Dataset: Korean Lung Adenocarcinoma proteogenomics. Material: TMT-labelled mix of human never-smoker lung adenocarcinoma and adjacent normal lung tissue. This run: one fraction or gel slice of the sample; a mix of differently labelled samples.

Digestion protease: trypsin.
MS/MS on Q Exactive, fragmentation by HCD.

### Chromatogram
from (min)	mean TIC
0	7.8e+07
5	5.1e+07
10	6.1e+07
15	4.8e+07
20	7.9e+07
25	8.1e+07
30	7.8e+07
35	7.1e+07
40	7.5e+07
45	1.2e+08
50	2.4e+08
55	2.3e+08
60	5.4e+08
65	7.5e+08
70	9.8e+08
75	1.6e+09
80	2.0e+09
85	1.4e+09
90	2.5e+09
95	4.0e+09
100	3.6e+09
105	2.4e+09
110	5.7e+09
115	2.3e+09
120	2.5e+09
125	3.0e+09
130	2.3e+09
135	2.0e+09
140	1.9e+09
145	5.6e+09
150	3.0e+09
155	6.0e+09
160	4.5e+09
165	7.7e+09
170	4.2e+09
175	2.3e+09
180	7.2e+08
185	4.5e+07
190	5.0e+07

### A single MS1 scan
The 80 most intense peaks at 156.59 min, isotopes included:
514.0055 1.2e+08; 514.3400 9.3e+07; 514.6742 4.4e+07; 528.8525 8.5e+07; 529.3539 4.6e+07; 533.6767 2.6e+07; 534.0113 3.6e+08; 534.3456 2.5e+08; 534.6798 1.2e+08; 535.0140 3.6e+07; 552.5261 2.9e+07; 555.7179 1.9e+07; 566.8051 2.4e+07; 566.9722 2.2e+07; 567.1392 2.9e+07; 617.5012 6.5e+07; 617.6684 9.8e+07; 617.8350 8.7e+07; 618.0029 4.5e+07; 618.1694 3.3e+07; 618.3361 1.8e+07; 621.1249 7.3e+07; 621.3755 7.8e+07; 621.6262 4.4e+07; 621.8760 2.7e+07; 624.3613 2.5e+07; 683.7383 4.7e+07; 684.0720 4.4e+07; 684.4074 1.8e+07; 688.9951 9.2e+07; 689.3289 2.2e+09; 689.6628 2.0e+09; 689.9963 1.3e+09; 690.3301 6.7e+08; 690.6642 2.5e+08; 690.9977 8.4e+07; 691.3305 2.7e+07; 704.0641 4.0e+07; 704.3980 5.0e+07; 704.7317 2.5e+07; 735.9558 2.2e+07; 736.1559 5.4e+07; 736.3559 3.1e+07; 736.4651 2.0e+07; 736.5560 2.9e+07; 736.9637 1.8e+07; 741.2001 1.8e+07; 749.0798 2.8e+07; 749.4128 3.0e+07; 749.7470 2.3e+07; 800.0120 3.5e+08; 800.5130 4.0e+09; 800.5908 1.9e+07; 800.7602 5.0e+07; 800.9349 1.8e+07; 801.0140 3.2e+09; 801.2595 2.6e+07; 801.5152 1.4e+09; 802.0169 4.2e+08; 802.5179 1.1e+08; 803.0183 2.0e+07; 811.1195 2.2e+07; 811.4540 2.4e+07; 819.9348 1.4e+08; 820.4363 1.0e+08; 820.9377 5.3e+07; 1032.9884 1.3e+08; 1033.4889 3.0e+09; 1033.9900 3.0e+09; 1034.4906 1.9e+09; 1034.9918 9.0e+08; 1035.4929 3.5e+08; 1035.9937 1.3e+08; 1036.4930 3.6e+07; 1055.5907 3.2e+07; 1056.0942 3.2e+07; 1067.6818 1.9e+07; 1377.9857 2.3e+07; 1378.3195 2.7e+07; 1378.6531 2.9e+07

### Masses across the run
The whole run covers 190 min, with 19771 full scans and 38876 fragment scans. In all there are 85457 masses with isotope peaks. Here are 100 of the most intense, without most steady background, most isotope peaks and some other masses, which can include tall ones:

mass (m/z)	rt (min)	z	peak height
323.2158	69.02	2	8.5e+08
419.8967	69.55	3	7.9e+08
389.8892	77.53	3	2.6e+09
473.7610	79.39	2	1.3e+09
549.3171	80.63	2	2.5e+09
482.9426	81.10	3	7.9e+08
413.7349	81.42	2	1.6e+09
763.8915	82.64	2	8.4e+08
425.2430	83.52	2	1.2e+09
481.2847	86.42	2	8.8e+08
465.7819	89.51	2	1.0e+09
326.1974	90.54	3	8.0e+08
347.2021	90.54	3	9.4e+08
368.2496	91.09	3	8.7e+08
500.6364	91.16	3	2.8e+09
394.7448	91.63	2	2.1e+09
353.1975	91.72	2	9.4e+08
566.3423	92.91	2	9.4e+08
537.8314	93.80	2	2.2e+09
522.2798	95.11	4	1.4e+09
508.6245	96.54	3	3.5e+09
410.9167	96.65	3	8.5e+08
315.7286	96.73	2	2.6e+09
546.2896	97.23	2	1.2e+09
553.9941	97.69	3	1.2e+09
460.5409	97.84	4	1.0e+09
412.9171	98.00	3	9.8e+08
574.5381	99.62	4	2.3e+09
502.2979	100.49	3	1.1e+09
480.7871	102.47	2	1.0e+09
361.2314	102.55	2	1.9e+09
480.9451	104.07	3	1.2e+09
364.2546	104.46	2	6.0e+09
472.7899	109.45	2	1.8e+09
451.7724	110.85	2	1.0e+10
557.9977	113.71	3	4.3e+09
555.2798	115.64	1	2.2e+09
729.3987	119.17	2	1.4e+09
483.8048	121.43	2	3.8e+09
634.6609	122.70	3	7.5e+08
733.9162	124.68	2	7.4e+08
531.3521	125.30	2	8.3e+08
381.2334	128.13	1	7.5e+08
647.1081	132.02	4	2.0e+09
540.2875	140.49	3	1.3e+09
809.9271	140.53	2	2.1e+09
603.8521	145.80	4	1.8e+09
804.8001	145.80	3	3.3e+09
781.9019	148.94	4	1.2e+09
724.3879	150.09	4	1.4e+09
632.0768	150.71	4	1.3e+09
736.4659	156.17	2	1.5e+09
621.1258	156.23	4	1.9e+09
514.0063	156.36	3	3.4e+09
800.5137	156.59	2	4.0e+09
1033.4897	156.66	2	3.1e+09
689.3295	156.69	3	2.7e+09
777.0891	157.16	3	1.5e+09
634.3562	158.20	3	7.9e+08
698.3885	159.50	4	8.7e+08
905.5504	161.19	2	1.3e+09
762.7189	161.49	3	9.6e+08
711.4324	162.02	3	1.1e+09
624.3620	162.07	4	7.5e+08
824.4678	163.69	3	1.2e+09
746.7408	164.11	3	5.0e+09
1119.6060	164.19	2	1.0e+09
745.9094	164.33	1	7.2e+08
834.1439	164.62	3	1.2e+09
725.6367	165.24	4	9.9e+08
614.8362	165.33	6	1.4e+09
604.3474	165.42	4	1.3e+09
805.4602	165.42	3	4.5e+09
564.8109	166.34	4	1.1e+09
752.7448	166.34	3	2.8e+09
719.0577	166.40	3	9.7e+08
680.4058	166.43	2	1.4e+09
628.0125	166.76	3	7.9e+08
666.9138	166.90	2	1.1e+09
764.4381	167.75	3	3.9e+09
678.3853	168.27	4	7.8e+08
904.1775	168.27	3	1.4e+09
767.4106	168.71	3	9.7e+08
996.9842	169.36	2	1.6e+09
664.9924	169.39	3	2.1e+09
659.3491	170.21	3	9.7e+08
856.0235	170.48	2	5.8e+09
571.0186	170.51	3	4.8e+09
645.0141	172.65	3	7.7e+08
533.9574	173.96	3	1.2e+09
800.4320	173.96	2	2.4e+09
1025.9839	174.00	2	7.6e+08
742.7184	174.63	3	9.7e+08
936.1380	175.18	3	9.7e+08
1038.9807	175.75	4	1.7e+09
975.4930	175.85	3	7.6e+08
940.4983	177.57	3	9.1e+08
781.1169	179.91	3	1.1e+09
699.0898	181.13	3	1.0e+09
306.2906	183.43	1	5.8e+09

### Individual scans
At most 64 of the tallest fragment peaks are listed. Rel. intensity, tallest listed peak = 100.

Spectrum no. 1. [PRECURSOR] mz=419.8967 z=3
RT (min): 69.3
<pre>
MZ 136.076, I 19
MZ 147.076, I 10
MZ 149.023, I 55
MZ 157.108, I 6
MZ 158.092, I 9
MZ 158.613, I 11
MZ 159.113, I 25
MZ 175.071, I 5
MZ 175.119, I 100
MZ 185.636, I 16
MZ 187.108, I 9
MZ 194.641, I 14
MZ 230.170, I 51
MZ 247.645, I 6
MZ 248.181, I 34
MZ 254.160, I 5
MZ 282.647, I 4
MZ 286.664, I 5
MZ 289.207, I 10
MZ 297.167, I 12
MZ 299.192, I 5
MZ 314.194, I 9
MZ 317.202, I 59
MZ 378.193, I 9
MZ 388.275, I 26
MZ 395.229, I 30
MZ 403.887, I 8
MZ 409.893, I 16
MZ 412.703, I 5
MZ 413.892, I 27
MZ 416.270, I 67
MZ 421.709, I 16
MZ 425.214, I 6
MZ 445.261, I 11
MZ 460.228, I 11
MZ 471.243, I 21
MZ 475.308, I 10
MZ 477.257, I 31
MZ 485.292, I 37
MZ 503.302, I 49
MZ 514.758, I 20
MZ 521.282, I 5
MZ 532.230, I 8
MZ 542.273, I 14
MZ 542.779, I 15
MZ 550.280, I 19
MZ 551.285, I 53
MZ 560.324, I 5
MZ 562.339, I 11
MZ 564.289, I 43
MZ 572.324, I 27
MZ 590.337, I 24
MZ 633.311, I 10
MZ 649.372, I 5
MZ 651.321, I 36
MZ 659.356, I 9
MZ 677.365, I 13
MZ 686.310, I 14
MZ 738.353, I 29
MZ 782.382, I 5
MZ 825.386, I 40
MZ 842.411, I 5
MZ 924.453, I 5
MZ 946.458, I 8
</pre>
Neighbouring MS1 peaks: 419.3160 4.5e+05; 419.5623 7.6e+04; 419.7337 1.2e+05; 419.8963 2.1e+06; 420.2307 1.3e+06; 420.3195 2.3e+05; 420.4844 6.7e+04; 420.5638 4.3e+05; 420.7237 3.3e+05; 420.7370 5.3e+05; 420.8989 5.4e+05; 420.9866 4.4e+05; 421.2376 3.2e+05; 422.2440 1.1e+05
Best hit: (tmt)-SVSSSSYRR
P(correct): 99%
Ions assigned: 175.12 -> y1; 416.27 -> b2; 317.20 -> b1; 230.17 -> tag ion; 503.30 -> b3; 564.29 -> y4-NH3; 825.39 -> y7-NH3; 485.29 -> b3-H2O; 651.32 -> y5-NH3; 477.26 -> y3-NH3; 738.35 -> y6-NH3; 572.32 -> b4-H2O; 413.89 -> parent-H2O³⁺; 388.28 -> a2; 159.11 -> int VS-CO; 590.34 -> b4; 471.24 -> y8²⁺; 136.08 -> immonium Y; 421.71 -> y7²⁺; 677.37 -> b5; 562.34 -> a4; 475.31 -> a3; 289.21 -> a1; 147.08 -> int SS-CO; 314.19 -> y2-NH3; 659.36 -> b5-H2O; 158.09 -> y1-NH3; 187.11 -> int VS; 378.19 -> y6²⁺; 247.65 -> y3²⁺; 157.11 -> y1-H2O; 649.37 -> a5; 842.41 -> y7; 175.07 -> int SS; 924.45 -> y8-NH3; 412.70 -> y7-H2O²⁺; 282.65 -> y4-NH3²⁺

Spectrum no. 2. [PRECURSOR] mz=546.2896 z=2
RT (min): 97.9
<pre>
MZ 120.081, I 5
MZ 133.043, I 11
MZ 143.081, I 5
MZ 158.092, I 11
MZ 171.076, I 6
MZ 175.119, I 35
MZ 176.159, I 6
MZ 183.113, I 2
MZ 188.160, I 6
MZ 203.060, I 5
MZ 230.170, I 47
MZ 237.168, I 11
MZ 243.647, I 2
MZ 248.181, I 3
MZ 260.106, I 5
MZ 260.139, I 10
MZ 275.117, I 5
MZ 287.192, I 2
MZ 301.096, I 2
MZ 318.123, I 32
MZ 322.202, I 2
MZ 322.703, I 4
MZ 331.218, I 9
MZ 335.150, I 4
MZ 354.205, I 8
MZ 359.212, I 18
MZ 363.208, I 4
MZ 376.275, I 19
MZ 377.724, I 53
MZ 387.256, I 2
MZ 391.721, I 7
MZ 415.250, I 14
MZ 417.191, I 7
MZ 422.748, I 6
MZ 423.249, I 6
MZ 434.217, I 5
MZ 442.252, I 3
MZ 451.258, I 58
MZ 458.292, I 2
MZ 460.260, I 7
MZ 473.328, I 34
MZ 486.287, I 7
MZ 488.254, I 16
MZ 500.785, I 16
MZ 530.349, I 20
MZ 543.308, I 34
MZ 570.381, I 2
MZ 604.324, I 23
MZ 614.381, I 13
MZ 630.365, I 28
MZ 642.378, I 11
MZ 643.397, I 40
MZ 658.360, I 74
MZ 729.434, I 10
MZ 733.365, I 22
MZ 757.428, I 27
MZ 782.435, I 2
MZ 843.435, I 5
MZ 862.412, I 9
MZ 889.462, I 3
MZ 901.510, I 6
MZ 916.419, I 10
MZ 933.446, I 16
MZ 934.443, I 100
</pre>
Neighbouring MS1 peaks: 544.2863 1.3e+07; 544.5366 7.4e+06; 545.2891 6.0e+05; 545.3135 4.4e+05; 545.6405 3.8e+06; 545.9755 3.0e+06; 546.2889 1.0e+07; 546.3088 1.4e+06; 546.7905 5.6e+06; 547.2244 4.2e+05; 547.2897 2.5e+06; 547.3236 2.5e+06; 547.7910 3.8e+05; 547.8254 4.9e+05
Best hit: (tmt)-EEGLVC(cam)R
P(correct): 95%
Ions assigned: 658.36 -> b4; 230.17 -> tag ion; 175.12 -> y1; 318.12 -> y2-NH3; 630.37 -> a4; 757.43 -> b5; 604.32 -> y5; 733.37 -> y6; 359.21 -> b1; 488.25 -> b2; 158.09 -> y1-NH3; 133.04 -> immonium C(cam); 729.43 -> a5; 331.22 -> a1; 417.19 -> y3-NH3; 460.26 -> a2; 434.22 -> y3; 335.15 -> y2

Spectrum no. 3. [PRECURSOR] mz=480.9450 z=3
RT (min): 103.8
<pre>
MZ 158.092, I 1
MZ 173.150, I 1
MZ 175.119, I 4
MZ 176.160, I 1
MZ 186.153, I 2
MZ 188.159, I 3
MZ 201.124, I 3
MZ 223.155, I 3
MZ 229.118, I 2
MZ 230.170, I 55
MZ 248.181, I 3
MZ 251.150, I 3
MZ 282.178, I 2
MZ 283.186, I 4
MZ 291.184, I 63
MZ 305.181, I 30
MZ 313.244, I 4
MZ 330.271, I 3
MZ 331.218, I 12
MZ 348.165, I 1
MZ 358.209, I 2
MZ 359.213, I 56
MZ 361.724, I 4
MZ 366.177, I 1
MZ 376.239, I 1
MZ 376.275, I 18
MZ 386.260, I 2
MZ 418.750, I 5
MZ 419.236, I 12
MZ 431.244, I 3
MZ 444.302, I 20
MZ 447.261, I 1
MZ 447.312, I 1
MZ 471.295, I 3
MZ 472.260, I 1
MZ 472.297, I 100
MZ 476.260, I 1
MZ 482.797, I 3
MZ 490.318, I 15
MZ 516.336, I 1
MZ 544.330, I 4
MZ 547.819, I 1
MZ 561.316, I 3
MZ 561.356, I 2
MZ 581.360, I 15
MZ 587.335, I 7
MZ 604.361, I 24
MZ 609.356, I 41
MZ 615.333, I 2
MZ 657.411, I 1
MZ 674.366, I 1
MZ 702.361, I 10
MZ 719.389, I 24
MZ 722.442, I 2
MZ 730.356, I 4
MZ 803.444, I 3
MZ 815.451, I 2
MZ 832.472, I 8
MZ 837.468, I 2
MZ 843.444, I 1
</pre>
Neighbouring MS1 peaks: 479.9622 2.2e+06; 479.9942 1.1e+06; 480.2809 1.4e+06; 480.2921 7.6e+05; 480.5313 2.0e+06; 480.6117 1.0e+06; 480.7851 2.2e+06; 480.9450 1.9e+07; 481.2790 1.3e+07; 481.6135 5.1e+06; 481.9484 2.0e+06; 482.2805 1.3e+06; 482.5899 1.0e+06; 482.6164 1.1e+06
Best hit: (tmt)-ELHLDNNK(tmt)
P(correct): 99%
Ions assigned: 472.30 -> b2; 359.21 -> b1; 230.17 -> tag ion; 609.36 -> b3; 305.18 -> b3²⁺; 719.39 -> y4; 604.36 -> y3; 444.30 -> a2; 376.28 -> y1; 490.32 -> y2; 581.36 -> a3; 331.22 -> a1; 419.24 -> b5²⁺; 702.36 -> y4-NH3; 832.47 -> y5; 587.34 -> y3-NH3; 361.72 -> b4²⁺; 251.15 -> int LH; 201.12 -> int LD-CO; 223.16 -> int LH-CO; 722.44 -> b4; 837.47 -> b5; 229.12 -> int LD; 815.45 -> y5-NH3; 476.26 -> b6²⁺; 366.18 -> int HLD

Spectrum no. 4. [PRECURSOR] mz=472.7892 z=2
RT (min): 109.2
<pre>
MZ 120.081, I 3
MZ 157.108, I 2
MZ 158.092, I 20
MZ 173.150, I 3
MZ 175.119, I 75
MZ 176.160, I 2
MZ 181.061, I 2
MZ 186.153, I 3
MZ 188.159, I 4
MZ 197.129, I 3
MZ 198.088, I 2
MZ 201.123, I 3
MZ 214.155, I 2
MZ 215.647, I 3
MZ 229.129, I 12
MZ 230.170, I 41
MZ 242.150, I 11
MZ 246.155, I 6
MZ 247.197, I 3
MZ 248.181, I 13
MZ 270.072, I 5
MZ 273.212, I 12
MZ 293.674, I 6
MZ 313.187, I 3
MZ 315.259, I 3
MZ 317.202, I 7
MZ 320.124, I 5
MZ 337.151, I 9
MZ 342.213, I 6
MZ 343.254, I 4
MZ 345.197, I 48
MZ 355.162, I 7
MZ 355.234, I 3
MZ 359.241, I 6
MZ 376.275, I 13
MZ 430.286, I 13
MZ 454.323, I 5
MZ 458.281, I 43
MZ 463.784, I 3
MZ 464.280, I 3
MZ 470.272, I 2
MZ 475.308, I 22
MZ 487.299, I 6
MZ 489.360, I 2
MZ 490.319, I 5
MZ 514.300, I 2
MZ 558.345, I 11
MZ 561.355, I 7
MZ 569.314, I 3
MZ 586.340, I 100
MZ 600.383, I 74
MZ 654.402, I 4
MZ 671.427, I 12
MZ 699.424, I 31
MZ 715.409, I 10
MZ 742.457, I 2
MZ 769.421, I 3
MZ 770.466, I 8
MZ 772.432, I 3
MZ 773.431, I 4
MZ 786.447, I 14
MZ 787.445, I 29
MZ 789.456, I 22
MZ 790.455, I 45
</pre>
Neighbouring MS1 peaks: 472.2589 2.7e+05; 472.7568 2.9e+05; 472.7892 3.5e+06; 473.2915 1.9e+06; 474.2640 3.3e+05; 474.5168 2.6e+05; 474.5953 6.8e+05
Best hit: (tmt)-DIGAIAR
P(correct): 50%
Other contenders: (tmt)-DLGALAR, 50%
Ions assigned, taking the likeliest candidate: 586.34 -> b4; 175.12 -> y1; 600.38 -> y6; 345.20 -> b1; 458.28 -> b2; 230.17 -> tag ion; 699.42 -> b5; 158.09 -> y1-NH3; 430.29 -> a2; 229.13 -> y2-NH3; 671.43 -> a5; 242.15 -> int IGA; 558.35 -> a4; 770.47 -> b6; 317.20 -> a1; 487.30 -> y5; 342.21 -> y3-NH3; 246.16 -> y2; 359.24 -> y3; 355.23 -> int IGAI; 464.28 -> parent-NH3²⁺; 463.78 -> parent-H2O²⁺; 313.19 -> int GAIA; 157.11 -> y1-H2O; 470.27 -> y5-NH3

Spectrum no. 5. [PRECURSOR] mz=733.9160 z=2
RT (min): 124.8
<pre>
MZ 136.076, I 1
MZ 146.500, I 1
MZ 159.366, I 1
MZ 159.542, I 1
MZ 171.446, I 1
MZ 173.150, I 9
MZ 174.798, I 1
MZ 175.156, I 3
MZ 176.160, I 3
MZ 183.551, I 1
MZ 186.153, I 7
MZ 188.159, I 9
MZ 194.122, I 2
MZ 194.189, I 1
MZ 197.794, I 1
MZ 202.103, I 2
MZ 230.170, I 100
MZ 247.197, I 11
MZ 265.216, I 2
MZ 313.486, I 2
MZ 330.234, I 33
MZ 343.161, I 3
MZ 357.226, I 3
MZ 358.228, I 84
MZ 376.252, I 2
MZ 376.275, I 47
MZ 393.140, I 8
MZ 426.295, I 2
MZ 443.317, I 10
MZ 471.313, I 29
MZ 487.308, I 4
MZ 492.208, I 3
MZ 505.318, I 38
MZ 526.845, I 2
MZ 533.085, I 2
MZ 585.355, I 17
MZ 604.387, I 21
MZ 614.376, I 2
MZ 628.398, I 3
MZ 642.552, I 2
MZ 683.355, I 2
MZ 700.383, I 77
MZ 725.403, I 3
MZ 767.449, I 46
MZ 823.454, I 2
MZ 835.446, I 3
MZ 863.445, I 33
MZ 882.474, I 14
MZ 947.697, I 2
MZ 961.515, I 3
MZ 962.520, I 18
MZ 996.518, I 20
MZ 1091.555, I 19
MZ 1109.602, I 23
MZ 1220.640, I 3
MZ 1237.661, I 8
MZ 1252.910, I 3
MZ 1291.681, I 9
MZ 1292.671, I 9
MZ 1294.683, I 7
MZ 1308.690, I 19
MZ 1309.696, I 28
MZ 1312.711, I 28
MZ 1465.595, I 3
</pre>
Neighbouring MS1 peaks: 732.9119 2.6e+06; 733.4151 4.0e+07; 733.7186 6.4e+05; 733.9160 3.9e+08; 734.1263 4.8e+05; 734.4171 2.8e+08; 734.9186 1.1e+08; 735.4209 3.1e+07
Best hit: (tmt)-QINDYVEK(tmt)
P(correct): 99%
Ions assigned: 230.17 -> tag ion; 358.23 -> b1; 700.38 -> b4; 376.28 -> y1; 767.45 -> y4; 505.32 -> y2; 330.23 -> a1; 863.45 -> b5; 471.31 -> b2; 1109.60 -> y7; 604.39 -> y3; 996.52 -> y6; 1091.56 -> b7; 962.52 -> b6; 585.36 -> b3; 882.47 -> y5; 443.32 -> a2; 393.14 -> int NDY; 487.31 -> y2-H2O; 835.45 -> a5; 343.16 -> int IND; 725.40 -> parent-NH3²⁺; 492.21 -> int NDYV; 683.36 -> b4-NH3; 136.08 -> immonium Y

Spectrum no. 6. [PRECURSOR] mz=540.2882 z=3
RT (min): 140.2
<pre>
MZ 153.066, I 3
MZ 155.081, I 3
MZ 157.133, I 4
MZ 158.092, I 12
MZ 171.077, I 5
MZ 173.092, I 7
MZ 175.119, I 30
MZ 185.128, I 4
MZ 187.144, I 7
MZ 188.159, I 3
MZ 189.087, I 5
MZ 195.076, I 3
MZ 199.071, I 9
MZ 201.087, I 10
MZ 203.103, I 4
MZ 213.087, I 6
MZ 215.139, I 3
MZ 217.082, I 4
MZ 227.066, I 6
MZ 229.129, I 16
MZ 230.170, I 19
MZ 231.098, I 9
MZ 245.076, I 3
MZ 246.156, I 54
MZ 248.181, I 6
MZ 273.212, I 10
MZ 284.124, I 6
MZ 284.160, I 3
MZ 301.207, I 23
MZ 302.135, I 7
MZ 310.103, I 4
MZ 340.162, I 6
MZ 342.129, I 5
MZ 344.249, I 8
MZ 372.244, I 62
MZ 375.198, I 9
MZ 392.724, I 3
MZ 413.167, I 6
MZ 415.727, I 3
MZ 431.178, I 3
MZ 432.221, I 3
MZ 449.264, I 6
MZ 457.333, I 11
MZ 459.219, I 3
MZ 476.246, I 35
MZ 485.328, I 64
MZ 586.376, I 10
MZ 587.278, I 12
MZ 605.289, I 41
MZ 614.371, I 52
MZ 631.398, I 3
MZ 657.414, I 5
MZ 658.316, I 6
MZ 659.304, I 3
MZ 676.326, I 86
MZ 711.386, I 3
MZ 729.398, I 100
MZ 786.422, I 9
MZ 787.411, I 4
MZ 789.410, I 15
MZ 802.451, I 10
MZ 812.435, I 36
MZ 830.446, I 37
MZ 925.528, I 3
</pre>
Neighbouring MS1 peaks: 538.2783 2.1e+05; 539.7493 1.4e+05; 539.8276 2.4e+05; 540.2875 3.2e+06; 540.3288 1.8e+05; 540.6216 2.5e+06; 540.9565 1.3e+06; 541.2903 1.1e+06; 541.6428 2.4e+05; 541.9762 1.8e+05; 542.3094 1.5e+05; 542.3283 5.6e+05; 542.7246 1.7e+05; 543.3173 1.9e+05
Best hit: (tmt)-AALEDTLAETEAR
P(correct): 99%
Ions assigned: 729.40 -> b5; 676.33 -> y6; 485.33 -> b3; 372.24 -> b2; 246.16 -> y2; 614.37 -> b4; 605.29 -> y5; 830.45 -> b6; 812.44 -> b6-H2O; 476.25 -> y4; 175.12 -> y1; 301.21 -> b1; 230.17 -> tag ion; 229.13 -> y2-NH3; 789.41 -> y7; 158.09 -> y1-NH3; 587.28 -> y5-H2O; 457.33 -> a3; 586.38 -> a4; 201.09 -> int AE; 802.45 -> a6; 273.21 -> a1; 199.07 -> int DT-H2O; 231.10 -> int ET; 375.20 -> y3; 344.25 -> a2; 187.14 -> int TL-CO; 173.09 -> int AE-CO; 302.14 -> int AET; 213.09 -> int ET-H2O; 658.32 -> y6-H2O; 284.12 -> int AET-H2O; 227.07 -> int ED-H2O; 189.09 -> int DT-CO; 157.13 -> int AL-CO; 217.08 -> int DT; 185.13 -> int AL; 203.10 -> int ET-CO; 431.18 -> int AETE; 459.22 -> y4-NH3; 711.39 -> b5-H2O; 659.30 -> y6-NH3; 245.08 -> int ED; 215.14 -> int TL

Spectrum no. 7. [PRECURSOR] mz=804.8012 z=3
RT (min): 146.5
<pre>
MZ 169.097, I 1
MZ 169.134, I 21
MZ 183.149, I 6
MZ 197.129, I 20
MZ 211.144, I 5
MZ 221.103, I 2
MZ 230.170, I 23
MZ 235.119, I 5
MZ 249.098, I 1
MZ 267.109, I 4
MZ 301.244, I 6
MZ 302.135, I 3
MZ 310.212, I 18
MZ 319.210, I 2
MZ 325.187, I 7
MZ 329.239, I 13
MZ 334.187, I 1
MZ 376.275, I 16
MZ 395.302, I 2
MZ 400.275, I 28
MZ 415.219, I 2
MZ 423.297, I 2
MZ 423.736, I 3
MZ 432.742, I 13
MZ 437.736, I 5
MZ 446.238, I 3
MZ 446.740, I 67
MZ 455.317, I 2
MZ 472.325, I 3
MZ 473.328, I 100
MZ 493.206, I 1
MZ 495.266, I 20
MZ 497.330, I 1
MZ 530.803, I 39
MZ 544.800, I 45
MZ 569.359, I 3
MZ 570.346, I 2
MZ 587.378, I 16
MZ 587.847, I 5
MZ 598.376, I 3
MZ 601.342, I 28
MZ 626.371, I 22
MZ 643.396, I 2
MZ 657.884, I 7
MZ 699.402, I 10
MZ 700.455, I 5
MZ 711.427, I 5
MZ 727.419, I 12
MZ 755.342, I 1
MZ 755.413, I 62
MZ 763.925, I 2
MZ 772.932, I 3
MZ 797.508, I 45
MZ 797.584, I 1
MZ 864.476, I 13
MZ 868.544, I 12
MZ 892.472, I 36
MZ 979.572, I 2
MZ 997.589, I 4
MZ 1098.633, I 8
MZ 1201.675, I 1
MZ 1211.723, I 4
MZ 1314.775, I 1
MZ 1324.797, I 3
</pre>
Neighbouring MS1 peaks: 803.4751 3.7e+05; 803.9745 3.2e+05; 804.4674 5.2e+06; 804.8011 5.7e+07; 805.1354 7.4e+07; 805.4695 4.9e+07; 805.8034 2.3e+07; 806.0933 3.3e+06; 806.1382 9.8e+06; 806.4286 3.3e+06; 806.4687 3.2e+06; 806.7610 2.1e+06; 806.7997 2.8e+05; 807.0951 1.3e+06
Best hit: (tmt)-VAPEEHPVLLTEAPLNPK(tmt)
P(correct): 99%
Ions assigned: 473.33 -> y2; 446.74 -> b6²⁺; 755.41 -> b5; 797.51 -> y5; 544.80 -> b8²⁺; 892.47 -> b6; 400.28 -> b2; 601.34 -> b9²⁺; 230.17 -> tag ion; 626.37 -> b4; 169.13 -> int PV-CO; 495.27 -> b7²⁺; 197.13 -> int PV; 310.21 -> int PVL; 376.28 -> y1; 329.24 -> b1; 864.48 -> a6; 868.54 -> y6; 727.42 -> a5; 699.40 -> b11-H2O²⁺; 1098.63 -> y8; 325.19 -> int PLN; 657.88 -> b10²⁺; 183.15 -> int PL-CO; 301.24 -> a1; 235.12 -> int HP; 700.46 -> y4; 211.14 -> int PL; 437.74 -> b6-H2O²⁺; 997.59 -> y7; 1211.72 -> y9; 267.11 -> int EH; 302.14 -> int TEA; 1324.80 -> y10; 772.93 -> b12²⁺; 569.36 -> y3-H2O; 598.38 -> a4; 570.35 -> y3-NH3; 763.93 -> b12-H2O²⁺; 415.22 -> int LTEA; 423.30 -> int PVLL; 979.57 -> y7-H2O; 455.32 -> y2-H2O; 334.19 -> int HPV; 169.10 -> int AP; 493.21 -> int PEEH; 497.33 -> b3; 249.10 -> int EH-H2O; 1201.68 -> b9

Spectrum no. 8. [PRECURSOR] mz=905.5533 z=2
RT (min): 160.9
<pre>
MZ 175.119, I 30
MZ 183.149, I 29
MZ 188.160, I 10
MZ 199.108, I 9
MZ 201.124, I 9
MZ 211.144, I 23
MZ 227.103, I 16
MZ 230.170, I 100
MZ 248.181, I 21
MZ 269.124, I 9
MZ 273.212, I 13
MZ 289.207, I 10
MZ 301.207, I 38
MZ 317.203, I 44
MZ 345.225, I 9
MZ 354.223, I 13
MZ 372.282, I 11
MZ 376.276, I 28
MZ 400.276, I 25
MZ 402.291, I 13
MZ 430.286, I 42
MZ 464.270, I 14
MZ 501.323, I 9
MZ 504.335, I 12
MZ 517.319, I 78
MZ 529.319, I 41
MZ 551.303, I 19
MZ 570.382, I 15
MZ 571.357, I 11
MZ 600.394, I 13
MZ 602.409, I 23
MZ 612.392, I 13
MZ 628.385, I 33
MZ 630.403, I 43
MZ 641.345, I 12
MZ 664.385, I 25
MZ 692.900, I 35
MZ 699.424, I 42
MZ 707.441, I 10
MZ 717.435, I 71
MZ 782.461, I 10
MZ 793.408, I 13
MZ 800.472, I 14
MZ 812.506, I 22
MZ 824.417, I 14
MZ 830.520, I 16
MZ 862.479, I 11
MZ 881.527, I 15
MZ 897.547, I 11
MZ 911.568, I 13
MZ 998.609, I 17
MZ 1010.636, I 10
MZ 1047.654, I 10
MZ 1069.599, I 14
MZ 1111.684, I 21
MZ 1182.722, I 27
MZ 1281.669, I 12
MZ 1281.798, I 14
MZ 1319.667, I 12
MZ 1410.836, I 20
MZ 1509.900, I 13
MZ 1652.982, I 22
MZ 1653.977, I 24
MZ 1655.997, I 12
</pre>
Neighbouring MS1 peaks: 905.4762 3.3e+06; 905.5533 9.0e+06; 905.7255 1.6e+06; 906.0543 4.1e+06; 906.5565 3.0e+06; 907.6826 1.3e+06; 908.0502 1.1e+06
Best hit: (tmt)-AVEVATVVIQPSVLR
P(correct): 99%
Ions assigned: 230.17 -> tag ion; 699.42 -> b5; 529.32 -> b3; 301.21 -> b1; 628.39 -> b4; 175.12 -> y1; 1182.72 -> y11; 400.28 -> b2; 812.51 -> y7; 1111.68 -> b9; 1410.84 -> y13; 998.61 -> b8; 881.53 -> b7-H2O; 1281.80 -> y12; 800.47 -> b6; 911.57 -> y8; 600.39 -> a4; 273.21 -> a1; 1509.90 -> y14; 372.28 -> a2; 571.36 -> y5; 1010.64 -> y9; 782.46 -> b6-H2O; 501.32 -> a3

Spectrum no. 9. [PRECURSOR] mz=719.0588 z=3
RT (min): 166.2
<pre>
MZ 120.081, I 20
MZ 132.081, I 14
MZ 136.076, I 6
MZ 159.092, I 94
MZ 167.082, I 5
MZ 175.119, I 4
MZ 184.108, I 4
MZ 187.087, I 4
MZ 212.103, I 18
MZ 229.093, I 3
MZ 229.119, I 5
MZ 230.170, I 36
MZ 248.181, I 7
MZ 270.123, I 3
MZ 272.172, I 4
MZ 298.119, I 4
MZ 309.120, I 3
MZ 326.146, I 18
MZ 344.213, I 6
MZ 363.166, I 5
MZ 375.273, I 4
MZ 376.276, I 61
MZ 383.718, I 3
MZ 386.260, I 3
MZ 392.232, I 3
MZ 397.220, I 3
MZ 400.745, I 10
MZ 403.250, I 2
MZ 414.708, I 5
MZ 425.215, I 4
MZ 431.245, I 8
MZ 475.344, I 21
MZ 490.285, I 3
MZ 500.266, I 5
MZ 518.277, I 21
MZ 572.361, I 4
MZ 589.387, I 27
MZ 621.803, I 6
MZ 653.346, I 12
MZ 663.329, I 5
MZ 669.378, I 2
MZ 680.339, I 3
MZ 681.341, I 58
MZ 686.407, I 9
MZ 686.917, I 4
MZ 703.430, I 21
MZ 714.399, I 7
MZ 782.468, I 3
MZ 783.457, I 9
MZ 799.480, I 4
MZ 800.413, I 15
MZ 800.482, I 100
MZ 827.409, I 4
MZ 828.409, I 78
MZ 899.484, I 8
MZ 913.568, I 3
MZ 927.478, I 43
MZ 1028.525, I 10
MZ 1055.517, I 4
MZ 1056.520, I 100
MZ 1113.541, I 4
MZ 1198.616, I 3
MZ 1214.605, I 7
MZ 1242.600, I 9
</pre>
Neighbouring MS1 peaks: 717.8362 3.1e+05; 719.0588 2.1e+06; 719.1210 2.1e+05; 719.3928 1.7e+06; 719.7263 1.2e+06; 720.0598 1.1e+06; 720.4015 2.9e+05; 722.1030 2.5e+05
Best hit: (tmt)-NSSYFVEWIPNNVK(tmt)
P(correct): 99%
Ions assigned: 800.48 -> y5; 1056.52 -> b7; 159.09 -> immonium W; 828.41 -> b5; 376.28 -> y1; 681.34 -> b4; 927.48 -> b6; 230.17 -> tag ion; 589.39 -> y3; 475.34 -> y2; 703.43 -> y4; 518.28 -> b3; 120.08 -> immonium F; 212.10 -> int PN; 326.15 -> int PNN; 800.41 -> a5; 653.35 -> a4; 400.75 -> y5²⁺; 1028.53 -> a7; 783.46 -> y5-NH3; 686.41 -> y4-NH3; 1242.60 -> b8; 431.25 -> b2; 899.48 -> a6; 1214.61 -> a8; 344.21 -> b1; 136.08 -> immonium Y; 500.27 -> b3-H2O; 663.33 -> b4-H2O; 229.12 -> int VE; 184.11 -> int PN-CO; 572.36 -> y3-NH3; 425.22 -> int PNNV; 913.57 -> y6; 490.29 -> a3; 392.23 -> y5-NH3²⁺; 229.09 -> int NN; 403.25 -> a2

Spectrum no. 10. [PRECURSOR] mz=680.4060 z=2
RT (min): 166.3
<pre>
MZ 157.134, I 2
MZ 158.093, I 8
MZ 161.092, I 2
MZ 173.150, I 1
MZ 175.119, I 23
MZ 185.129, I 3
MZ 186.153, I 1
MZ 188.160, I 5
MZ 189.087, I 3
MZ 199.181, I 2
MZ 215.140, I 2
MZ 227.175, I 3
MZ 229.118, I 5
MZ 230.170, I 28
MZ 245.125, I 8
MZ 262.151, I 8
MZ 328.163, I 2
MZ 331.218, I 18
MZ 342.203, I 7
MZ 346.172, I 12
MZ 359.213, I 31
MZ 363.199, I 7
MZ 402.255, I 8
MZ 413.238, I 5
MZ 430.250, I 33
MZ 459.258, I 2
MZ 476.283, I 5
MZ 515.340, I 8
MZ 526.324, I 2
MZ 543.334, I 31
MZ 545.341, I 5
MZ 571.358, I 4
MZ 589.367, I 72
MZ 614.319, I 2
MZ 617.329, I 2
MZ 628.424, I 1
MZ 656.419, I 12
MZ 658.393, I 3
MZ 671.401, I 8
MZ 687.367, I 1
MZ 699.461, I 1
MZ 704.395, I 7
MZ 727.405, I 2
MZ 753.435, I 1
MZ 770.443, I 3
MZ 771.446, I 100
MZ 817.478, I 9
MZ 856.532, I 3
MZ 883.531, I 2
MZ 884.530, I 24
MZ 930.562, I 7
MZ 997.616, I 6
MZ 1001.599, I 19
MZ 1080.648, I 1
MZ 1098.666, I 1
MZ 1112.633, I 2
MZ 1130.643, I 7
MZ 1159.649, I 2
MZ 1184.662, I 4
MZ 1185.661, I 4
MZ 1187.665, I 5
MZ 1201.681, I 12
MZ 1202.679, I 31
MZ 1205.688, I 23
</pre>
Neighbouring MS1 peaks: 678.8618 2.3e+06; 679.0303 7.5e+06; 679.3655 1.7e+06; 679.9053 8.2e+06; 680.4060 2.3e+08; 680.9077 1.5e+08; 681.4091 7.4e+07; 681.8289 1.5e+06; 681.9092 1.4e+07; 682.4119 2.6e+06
Best hit: (tmt)-EAILDIITSR
P(correct): 99%
Ions assigned: 771.45 -> b5; 589.37 -> y5; 430.25 -> b2; 359.21 -> b1; 543.33 -> b3; 230.17 -> tag ion; 884.53 -> b6; 175.12 -> y1; 1001.60 -> y9; 331.22 -> a1; 656.42 -> b4; 346.17 -> y3-NH3; 817.48 -> y7; 158.09 -> y1-NH3; 671.40 -> parent-H2O²⁺; 402.26 -> a2; 245.13 -> y2-NH3; 515.34 -> a3; 262.15 -> y2; 342.20 -> int ILD; 930.56 -> y8; 363.20 -> y3; 704.40 -> y6; 997.62 -> b7; 476.28 -> y4; 229.12 -> int LD; 413.24 -> int AILD; 571.36 -> y5-H2O; 856.53 -> a6; 189.09 -> int TS; 185.13 -> int AI; 227.18 -> int IL; 199.18 -> int IL-CO; 157.13 -> int AI-CO; 215.14 -> int IT; 459.26 -> y4-NH3; 161.09 -> int TS-CO; 1080.65 -> b8-H2O; 687.37 -> y6-NH3; 753.44 -> b5-H2O; 628.42 -> a4; 1098.67 -> b8

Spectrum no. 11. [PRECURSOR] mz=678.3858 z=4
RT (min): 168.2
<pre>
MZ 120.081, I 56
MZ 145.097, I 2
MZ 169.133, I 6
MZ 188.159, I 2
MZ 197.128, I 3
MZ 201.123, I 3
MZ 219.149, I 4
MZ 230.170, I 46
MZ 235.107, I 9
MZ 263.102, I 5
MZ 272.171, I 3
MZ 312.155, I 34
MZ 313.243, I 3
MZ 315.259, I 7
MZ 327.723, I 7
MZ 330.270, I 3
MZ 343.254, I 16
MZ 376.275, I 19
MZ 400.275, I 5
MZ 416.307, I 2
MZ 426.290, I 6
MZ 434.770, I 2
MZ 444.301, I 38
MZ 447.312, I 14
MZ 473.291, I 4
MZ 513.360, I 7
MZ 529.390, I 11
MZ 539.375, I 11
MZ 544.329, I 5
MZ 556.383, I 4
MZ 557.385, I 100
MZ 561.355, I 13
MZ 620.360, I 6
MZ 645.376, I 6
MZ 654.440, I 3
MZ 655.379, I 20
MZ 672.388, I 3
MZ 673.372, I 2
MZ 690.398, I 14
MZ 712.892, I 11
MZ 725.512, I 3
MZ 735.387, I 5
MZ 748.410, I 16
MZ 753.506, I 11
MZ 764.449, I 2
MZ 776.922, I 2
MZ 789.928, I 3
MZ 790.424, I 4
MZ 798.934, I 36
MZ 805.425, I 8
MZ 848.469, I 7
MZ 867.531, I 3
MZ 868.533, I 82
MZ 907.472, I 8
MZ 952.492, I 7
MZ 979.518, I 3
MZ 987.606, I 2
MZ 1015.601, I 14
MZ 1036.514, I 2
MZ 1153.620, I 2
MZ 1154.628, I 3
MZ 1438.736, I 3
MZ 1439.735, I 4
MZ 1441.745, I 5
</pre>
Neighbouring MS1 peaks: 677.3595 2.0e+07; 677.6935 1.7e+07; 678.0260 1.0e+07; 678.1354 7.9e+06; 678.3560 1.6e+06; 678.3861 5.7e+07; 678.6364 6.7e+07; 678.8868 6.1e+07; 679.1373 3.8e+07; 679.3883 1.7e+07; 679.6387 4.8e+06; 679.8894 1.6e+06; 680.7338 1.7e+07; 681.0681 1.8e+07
Best hit: (tmt)-ITLPVDFVTADK(tmt)FDENAK(tmt)
P(correct): 99%
Ions assigned: 557.39 -> b3; 868.53 -> b6; 120.08 -> immonium F; 230.17 -> tag ion; 444.30 -> b2; 798.93 -> y10²⁺; 312.16 -> int PVD; 655.38 -> y7²⁺; 376.28 -> y1; 343.25 -> b1; 748.41 -> y9²⁺; 447.31 -> y2; 690.40 -> y4; 1015.60 -> b7; 561.36 -> y3; 529.39 -> a3; 712.89 -> y8²⁺; 539.38 -> b3-H2O; 753.51 -> b5; 235.11 -> int DF-CO; 805.43 -> y5; 315.26 -> a1; 848.47 -> y11²⁺; 952.49 -> y6; 169.13 -> int PV-CO; 620.36 -> int DK(tmt)F; 645.38 -> int TADK(tmt); 426.29 -> b2-H2O; 544.33 -> y3-NH3; 263.10 -> int DF; 735.39 -> int DK(tmt)FD; 473.29 -> int DK(tmt); 790.42 -> y10-NH3²⁺; 197.13 -> int PV; 672.39 -> y4-H2O; 725.51 -> a5; 979.52 -> y13²⁺; 789.93 -> y10-H2O²⁺; 654.44 -> b4; 201.12 -> int VT; 673.37 -> y4-NH3; 987.61 -> a7; 416.31 -> a2

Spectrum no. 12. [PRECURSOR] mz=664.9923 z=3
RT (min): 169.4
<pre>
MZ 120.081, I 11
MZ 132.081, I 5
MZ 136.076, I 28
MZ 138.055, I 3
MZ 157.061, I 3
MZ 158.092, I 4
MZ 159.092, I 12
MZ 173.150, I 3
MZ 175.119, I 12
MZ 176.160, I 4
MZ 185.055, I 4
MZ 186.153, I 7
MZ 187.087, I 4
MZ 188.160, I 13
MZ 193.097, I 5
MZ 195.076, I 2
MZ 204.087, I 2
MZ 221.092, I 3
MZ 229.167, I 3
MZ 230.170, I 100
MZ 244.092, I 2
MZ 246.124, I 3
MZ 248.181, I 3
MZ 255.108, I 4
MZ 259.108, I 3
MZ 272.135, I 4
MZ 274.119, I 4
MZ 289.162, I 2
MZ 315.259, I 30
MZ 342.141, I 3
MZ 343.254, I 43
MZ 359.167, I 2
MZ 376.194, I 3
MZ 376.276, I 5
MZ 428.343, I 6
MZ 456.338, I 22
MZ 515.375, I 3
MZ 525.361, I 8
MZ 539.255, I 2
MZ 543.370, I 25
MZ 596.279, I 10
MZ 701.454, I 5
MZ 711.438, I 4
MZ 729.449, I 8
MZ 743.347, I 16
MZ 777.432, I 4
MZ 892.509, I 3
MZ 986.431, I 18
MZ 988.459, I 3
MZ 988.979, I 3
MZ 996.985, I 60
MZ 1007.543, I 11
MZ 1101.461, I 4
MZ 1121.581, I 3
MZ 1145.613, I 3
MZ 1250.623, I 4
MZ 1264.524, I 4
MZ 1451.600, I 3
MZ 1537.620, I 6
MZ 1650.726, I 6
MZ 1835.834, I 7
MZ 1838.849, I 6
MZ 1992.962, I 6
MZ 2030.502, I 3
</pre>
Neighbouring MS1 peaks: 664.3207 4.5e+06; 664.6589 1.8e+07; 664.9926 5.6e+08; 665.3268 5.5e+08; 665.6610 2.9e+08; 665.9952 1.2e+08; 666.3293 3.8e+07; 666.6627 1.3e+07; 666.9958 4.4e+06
Best hit: (tmt)-LISWYDNEFGYSNR
P(correct): 99%
Ions assigned: 230.17 -> tag ion; 996.99 -> parent²⁺; 343.25 -> b1; 315.26 -> a1; 136.08 -> immonium Y; 543.37 -> b3; 456.34 -> b2; 986.43 -> y8; 743.35 -> y6; 175.12 -> y1; 159.09 -> immonium W; 1007.54 -> b6; 120.08 -> immonium F; 596.28 -> y5; 525.36 -> b3-H2O; 729.45 -> b4; 1650.73 -> y13; 428.34 -> a2; 1537.62 -> y12; 1992.96 -> parent; 193.10 -> int GY-CO; 701.45 -> a4; 158.09 -> y1-NH3; 1250.62 -> b8; 272.14 -> y2-NH3; 711.44 -> b4-H2O; 1101.46 -> y9; 1264.52 -> y10; 274.12 -> int SW; 246.12 -> int SW-CO; 892.51 -> b5; 376.19 -> y3; 515.38 -> a3; 1121.58 -> b7; 221.09 -> int GY; 359.17 -> y3-NH3; 289.16 -> y2; 244.09 -> int NE; 539.26 -> y4

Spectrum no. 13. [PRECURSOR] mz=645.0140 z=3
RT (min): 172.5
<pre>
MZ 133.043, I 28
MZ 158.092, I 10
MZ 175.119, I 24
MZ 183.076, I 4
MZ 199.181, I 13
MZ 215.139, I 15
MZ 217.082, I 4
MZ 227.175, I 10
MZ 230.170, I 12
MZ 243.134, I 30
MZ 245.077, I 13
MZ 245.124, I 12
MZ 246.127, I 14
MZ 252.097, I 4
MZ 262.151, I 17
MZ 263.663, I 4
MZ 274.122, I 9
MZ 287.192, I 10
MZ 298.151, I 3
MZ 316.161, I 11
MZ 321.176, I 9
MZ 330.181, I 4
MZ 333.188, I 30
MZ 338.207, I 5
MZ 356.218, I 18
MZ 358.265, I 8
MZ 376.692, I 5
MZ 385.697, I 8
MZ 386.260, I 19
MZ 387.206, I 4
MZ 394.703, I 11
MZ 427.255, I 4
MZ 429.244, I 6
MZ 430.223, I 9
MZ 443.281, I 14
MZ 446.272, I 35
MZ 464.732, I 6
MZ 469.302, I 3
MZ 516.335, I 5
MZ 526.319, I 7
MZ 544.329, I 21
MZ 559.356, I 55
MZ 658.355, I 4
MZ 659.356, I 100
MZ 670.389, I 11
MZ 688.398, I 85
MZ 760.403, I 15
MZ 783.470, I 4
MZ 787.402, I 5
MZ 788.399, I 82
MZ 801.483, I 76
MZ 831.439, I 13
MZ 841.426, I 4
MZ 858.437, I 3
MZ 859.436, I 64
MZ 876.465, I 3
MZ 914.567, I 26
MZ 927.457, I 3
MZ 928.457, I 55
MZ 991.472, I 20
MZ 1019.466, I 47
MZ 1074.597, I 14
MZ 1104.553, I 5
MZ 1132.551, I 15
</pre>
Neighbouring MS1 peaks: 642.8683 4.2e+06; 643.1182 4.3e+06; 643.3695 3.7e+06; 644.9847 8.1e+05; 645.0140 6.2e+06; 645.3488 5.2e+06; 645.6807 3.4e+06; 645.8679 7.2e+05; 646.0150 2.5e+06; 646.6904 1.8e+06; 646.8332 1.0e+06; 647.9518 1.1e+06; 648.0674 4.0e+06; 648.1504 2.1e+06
Best hit: (tmt)-GVGTDEAC(cam)LIEILASR
P(correct): 99%
Ions assigned: 659.36 -> b5; 688.40 -> y6; 788.40 -> b6; 801.48 -> y7; 859.44 -> b7; 559.36 -> y5; 1019.47 -> b8; 446.27 -> y4; 333.19 -> y3; 243.13 -> int IE; 133.04 -> immonium C(cam); 914.57 -> y8; 175.12 -> y1; 544.33 -> b4; 991.47 -> a8; 386.26 -> b2; 356.22 -> int LIE; 262.15 -> y2; 215.14 -> int IE-CO; 760.40 -> a6; 1132.55 -> b9; 1074.60 -> y9; 246.13 -> int C(cam)L-CO; 443.28 -> b3; 831.44 -> a7; 245.08 -> int DE; 199.18 -> int LI-CO; 230.17 -> tag ion; 245.12 -> y2-NH3; 316.16 -> y3-NH3; 670.39 -> y6-H2O; 158.09 -> y1-NH3; 227.18 -> int LI; 287.19 -> b1; 274.12 -> int C(cam)L; 358.27 -> a2; 526.32 -> b4-H2O; 429.24 -> y4-NH3; 1104.55 -> a9; 516.34 -> a4; 338.21 -> int LIE-H2O; 841.43 -> b7-H2O; 387.21 -> int C(cam)LI; 427.26 -> int EILA; 217.08 -> int TD; 783.47 -> y7-H2O; 469.30 -> int LIEI

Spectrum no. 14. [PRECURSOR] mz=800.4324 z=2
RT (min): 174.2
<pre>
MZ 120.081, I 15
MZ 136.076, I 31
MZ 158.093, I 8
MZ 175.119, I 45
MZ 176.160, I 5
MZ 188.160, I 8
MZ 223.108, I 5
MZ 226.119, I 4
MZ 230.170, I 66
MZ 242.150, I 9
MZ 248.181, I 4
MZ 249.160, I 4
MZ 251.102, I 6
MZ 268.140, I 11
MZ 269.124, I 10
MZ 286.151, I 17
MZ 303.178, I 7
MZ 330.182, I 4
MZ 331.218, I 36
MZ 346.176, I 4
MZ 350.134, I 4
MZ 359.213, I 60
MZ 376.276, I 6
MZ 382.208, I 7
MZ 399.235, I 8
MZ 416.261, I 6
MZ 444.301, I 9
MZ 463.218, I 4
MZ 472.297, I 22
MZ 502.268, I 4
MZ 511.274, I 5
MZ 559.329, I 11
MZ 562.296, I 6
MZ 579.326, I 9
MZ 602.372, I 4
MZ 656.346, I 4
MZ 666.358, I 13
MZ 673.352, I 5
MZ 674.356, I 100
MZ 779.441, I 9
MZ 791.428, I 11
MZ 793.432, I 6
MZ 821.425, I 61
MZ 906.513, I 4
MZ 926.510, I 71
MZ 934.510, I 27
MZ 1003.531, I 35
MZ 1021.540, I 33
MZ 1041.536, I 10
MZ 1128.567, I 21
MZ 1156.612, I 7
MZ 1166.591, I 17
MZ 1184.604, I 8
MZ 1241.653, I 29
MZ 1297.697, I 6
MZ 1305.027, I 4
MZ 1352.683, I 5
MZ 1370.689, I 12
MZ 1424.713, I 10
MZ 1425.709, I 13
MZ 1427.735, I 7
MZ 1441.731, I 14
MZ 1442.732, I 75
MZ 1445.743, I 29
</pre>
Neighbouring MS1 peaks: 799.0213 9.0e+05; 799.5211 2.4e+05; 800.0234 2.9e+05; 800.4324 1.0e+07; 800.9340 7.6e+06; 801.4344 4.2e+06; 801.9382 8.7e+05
Best hit: (tmt)-ELSDFISYLQR
P(correct): 99%
Ions assigned: 674.36 -> b4; 926.51 -> y7; 230.17 -> tag ion; 821.43 -> b5; 359.21 -> b1; 175.12 -> y1; 331.22 -> a1; 1003.53 -> b7-H2O; 1021.54 -> b7; 136.08 -> immonium Y; 1241.65 -> y10; 934.51 -> b6; 472.30 -> b2; 1128.57 -> y9; 1166.59 -> b8-H2O; 286.15 -> y2-NH3; 120.08 -> immonium F; 666.36 -> y5; 559.33 -> b3; 791.43 -> parent-H2O²⁺; 1041.54 -> y8; 579.33 -> y4; 779.44 -> y6; 242.15 -> int LQ; 444.30 -> a2; 158.09 -> y1-NH3; 399.24 -> y3-NH3; 1184.60 -> b8; 303.18 -> y2; 1156.61 -> a8; 416.26 -> y3; 562.30 -> y4-NH3; 1297.70 -> b9; 251.10 -> int SY; 793.43 -> a5; 223.11 -> int SY-CO; 906.51 -> a6; 463.22 -> int LSDF; 350.13 -> int SDF; 656.35 -> b4-H2O

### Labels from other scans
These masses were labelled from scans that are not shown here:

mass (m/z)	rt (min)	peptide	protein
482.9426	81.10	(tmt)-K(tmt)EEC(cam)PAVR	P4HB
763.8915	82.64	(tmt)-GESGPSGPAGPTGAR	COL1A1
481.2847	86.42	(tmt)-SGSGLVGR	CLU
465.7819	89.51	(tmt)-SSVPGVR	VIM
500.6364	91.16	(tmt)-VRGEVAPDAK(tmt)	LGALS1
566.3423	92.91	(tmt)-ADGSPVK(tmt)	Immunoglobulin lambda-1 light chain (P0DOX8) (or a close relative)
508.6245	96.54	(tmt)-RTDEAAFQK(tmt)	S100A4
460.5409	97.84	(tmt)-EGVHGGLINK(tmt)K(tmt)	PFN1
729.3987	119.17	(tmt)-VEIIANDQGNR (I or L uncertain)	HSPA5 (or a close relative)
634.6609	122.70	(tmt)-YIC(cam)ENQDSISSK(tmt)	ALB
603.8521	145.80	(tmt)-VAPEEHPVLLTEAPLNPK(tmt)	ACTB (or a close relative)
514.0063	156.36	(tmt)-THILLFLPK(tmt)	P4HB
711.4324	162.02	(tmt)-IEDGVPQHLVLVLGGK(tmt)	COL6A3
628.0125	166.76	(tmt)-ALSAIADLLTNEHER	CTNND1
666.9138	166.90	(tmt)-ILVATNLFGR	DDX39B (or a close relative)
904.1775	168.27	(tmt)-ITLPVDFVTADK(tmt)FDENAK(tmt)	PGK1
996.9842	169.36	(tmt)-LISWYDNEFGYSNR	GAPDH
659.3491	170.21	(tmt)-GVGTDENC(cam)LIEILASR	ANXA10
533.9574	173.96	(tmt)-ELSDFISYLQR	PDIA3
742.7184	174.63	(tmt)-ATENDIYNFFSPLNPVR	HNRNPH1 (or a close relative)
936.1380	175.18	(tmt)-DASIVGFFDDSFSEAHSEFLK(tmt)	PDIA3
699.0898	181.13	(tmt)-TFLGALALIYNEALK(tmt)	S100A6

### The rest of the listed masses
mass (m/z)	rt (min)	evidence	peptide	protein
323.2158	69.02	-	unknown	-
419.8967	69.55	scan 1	(tmt)-SVSSSSYRR	VIM
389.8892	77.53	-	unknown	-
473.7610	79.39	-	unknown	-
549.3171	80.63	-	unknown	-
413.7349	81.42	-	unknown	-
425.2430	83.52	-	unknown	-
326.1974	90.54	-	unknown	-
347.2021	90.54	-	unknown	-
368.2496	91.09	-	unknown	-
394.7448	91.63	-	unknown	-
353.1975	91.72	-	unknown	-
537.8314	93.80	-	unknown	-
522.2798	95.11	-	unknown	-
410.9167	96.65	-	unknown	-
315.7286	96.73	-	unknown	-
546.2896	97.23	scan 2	(tmt)-EEGLVC(cam)R	MUC5AC
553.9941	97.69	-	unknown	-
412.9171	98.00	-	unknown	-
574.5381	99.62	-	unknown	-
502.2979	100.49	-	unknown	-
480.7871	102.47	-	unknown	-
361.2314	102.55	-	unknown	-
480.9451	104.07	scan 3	(tmt)-ELHLDNNK(tmt)	BGN (or a close relative)
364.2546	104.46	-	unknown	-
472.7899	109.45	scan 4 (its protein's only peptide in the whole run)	(tmt)-DIGAIAR (I or L uncertain)	CXCR3 (or a close relative) (rests on one peptide)
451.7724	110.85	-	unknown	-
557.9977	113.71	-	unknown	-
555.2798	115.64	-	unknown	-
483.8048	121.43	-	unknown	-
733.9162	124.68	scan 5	(tmt)-QINDYVEK(tmt)	SERPINA1
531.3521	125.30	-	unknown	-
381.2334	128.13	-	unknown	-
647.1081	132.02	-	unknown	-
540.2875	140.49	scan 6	(tmt)-AALEDTLAETEAR	KRT19 (or a close relative)
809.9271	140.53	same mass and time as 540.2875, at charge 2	(tmt)-AALEDTLAETEAR	KRT19 (or a close relative)
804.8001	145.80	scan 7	(tmt)-VAPEEHPVLLTEAPLNPK(tmt)	ACTB (or a close relative)
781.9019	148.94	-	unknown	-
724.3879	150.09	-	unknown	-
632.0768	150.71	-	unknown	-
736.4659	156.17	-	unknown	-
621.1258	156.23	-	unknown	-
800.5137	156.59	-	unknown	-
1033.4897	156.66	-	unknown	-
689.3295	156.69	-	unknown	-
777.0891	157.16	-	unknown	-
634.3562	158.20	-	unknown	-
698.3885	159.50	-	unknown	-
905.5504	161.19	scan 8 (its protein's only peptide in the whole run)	(tmt)-AVEVATVVIQPSVLR	PTGFRN (rests on one peptide)
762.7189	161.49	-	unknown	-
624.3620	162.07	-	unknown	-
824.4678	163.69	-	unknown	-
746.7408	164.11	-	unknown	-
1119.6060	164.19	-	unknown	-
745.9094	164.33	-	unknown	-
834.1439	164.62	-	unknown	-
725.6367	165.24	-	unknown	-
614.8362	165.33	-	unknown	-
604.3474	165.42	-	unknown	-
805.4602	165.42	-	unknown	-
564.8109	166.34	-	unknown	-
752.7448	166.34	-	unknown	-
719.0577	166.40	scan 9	(tmt)-NSSYFVEWIPNNVK(tmt)	TUBB4B (or a close relative)
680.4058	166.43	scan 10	(tmt)-EAILDIITSR	ANXA6
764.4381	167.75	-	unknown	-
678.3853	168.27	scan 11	(tmt)-ITLPVDFVTADK(tmt)FDENAK(tmt)	PGK1
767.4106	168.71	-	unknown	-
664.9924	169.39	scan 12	(tmt)-LISWYDNEFGYSNR	GAPDH
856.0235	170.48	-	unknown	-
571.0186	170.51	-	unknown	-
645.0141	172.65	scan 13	(tmt)-GVGTDEAC(cam)LIEILASR	ANXA11
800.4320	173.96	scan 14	(tmt)-ELSDFISYLQR	PDIA3
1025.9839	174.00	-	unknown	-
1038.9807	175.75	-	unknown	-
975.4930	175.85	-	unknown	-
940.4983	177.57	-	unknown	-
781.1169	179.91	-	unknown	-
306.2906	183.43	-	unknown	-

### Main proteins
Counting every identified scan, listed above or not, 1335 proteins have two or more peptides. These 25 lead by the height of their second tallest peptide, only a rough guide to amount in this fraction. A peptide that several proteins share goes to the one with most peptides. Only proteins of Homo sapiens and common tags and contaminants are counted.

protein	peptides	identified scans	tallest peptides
Histone H2AX (H2AX, P16104) (or a close relative)	8	19	2.5e+09 2.1e+09 4.2e+08
Protein disulfide-isomerase A3 (PDIA3, P30101)	10	18	2.4e+09 9.7e+08 7.4e+07
Vimentin (VIM, P08670)	22	31	1.0e+09 7.9e+08 2.5e+07
Protein disulfide-isomerase (P4HB, P07237)	7	16	3.4e+09 7.9e+08 3.5e+08
Albumin (ALB, P02768)	57	101	5.2e+09 7.5e+08 6.7e+08
Phosphoglycerate kinase 1 (PGK1, P00558)	11	17	1.4e+09 6.8e+08 1.1e+07
Actin, cytoplasmic 1 (ACTB, P60709)	27	61	3.3e+09 6.3e+08 1.8e+08
Hemoglobin subunit alpha (HBA1, P69905)	11	36	2.3e+09 6.3e+08 5.8e+08
Glyceraldehyde-3-phosphate dehydrogenase (GAPDH, P04406)	15	30	2.1e+09 5.0e+08 1.7e+08
Keratin, type II cytoskeletal 8 (KRT8, P05787)	17	26	9.5e+08 4.9e+08 4.5e+08
Keratin, type I cytoskeletal 19 (KRT19, P08727)	17	34	1.3e+09 4.4e+08 2.7e+08
Collagen alpha-1(I) chain (COL1A1, P02452)	18	37	8.4e+08 4.3e+08 1.9e+08
Heterogeneous nuclear ribonucleoprotein U (HNRNPU, Q00839)	12	17	4.5e+08 3.9e+08 1.8e+08
Myosin-9 (MYH9, P35579)	34	49	6.5e+08 3.7e+08 3.5e+08
Heat shock protein HSP 90-alpha (HSP90AA1, P07900)	16	27	4.8e+08 3.4e+08 8.2e+07
Flavin reductase (NADPH) (BLVRB, P30043)	4	6	3.7e+08 3.1e+08 2.8e+07
Plectin (PLEC, Q15149)	60	80	4.2e+08 3.0e+08 2.5e+08
Pyruvate kinase PKM (PKM, P14618)	17	26	7.6e+08 3.0e+08 1.3e+08
Heterogeneous nuclear ribonucleoprotein H (HNRNPH1, P31943)	6	11	9.7e+08 3.0e+08 9.4e+06
6-phosphogluconate dehydrogenase, decarboxylating (PGD, P52209)	6	13	3.7e+08 2.5e+08 3.2e+07
Annexin A1 (ANXA1, P04083)	8	13	5.9e+08 2.4e+08 6.5e+07
Isoform 2 of Tropomyosin alpha-3 chain (TPM3, P06753-2)	3	10	5.0e+08 2.4e+08 1.5e+07
Polymeric immunoglobulin receptor (PIGR, P01833)	6	9	5.4e+08 2.0e+08 1.1e+08
Mucin-5AC (MUC5AC, P98088)	30	37	1.2e+09 1.9e+08 1.4e+08
Transketolase (TKT, P29401)	9	16	4.3e+08 1.8e+08 2.6e+07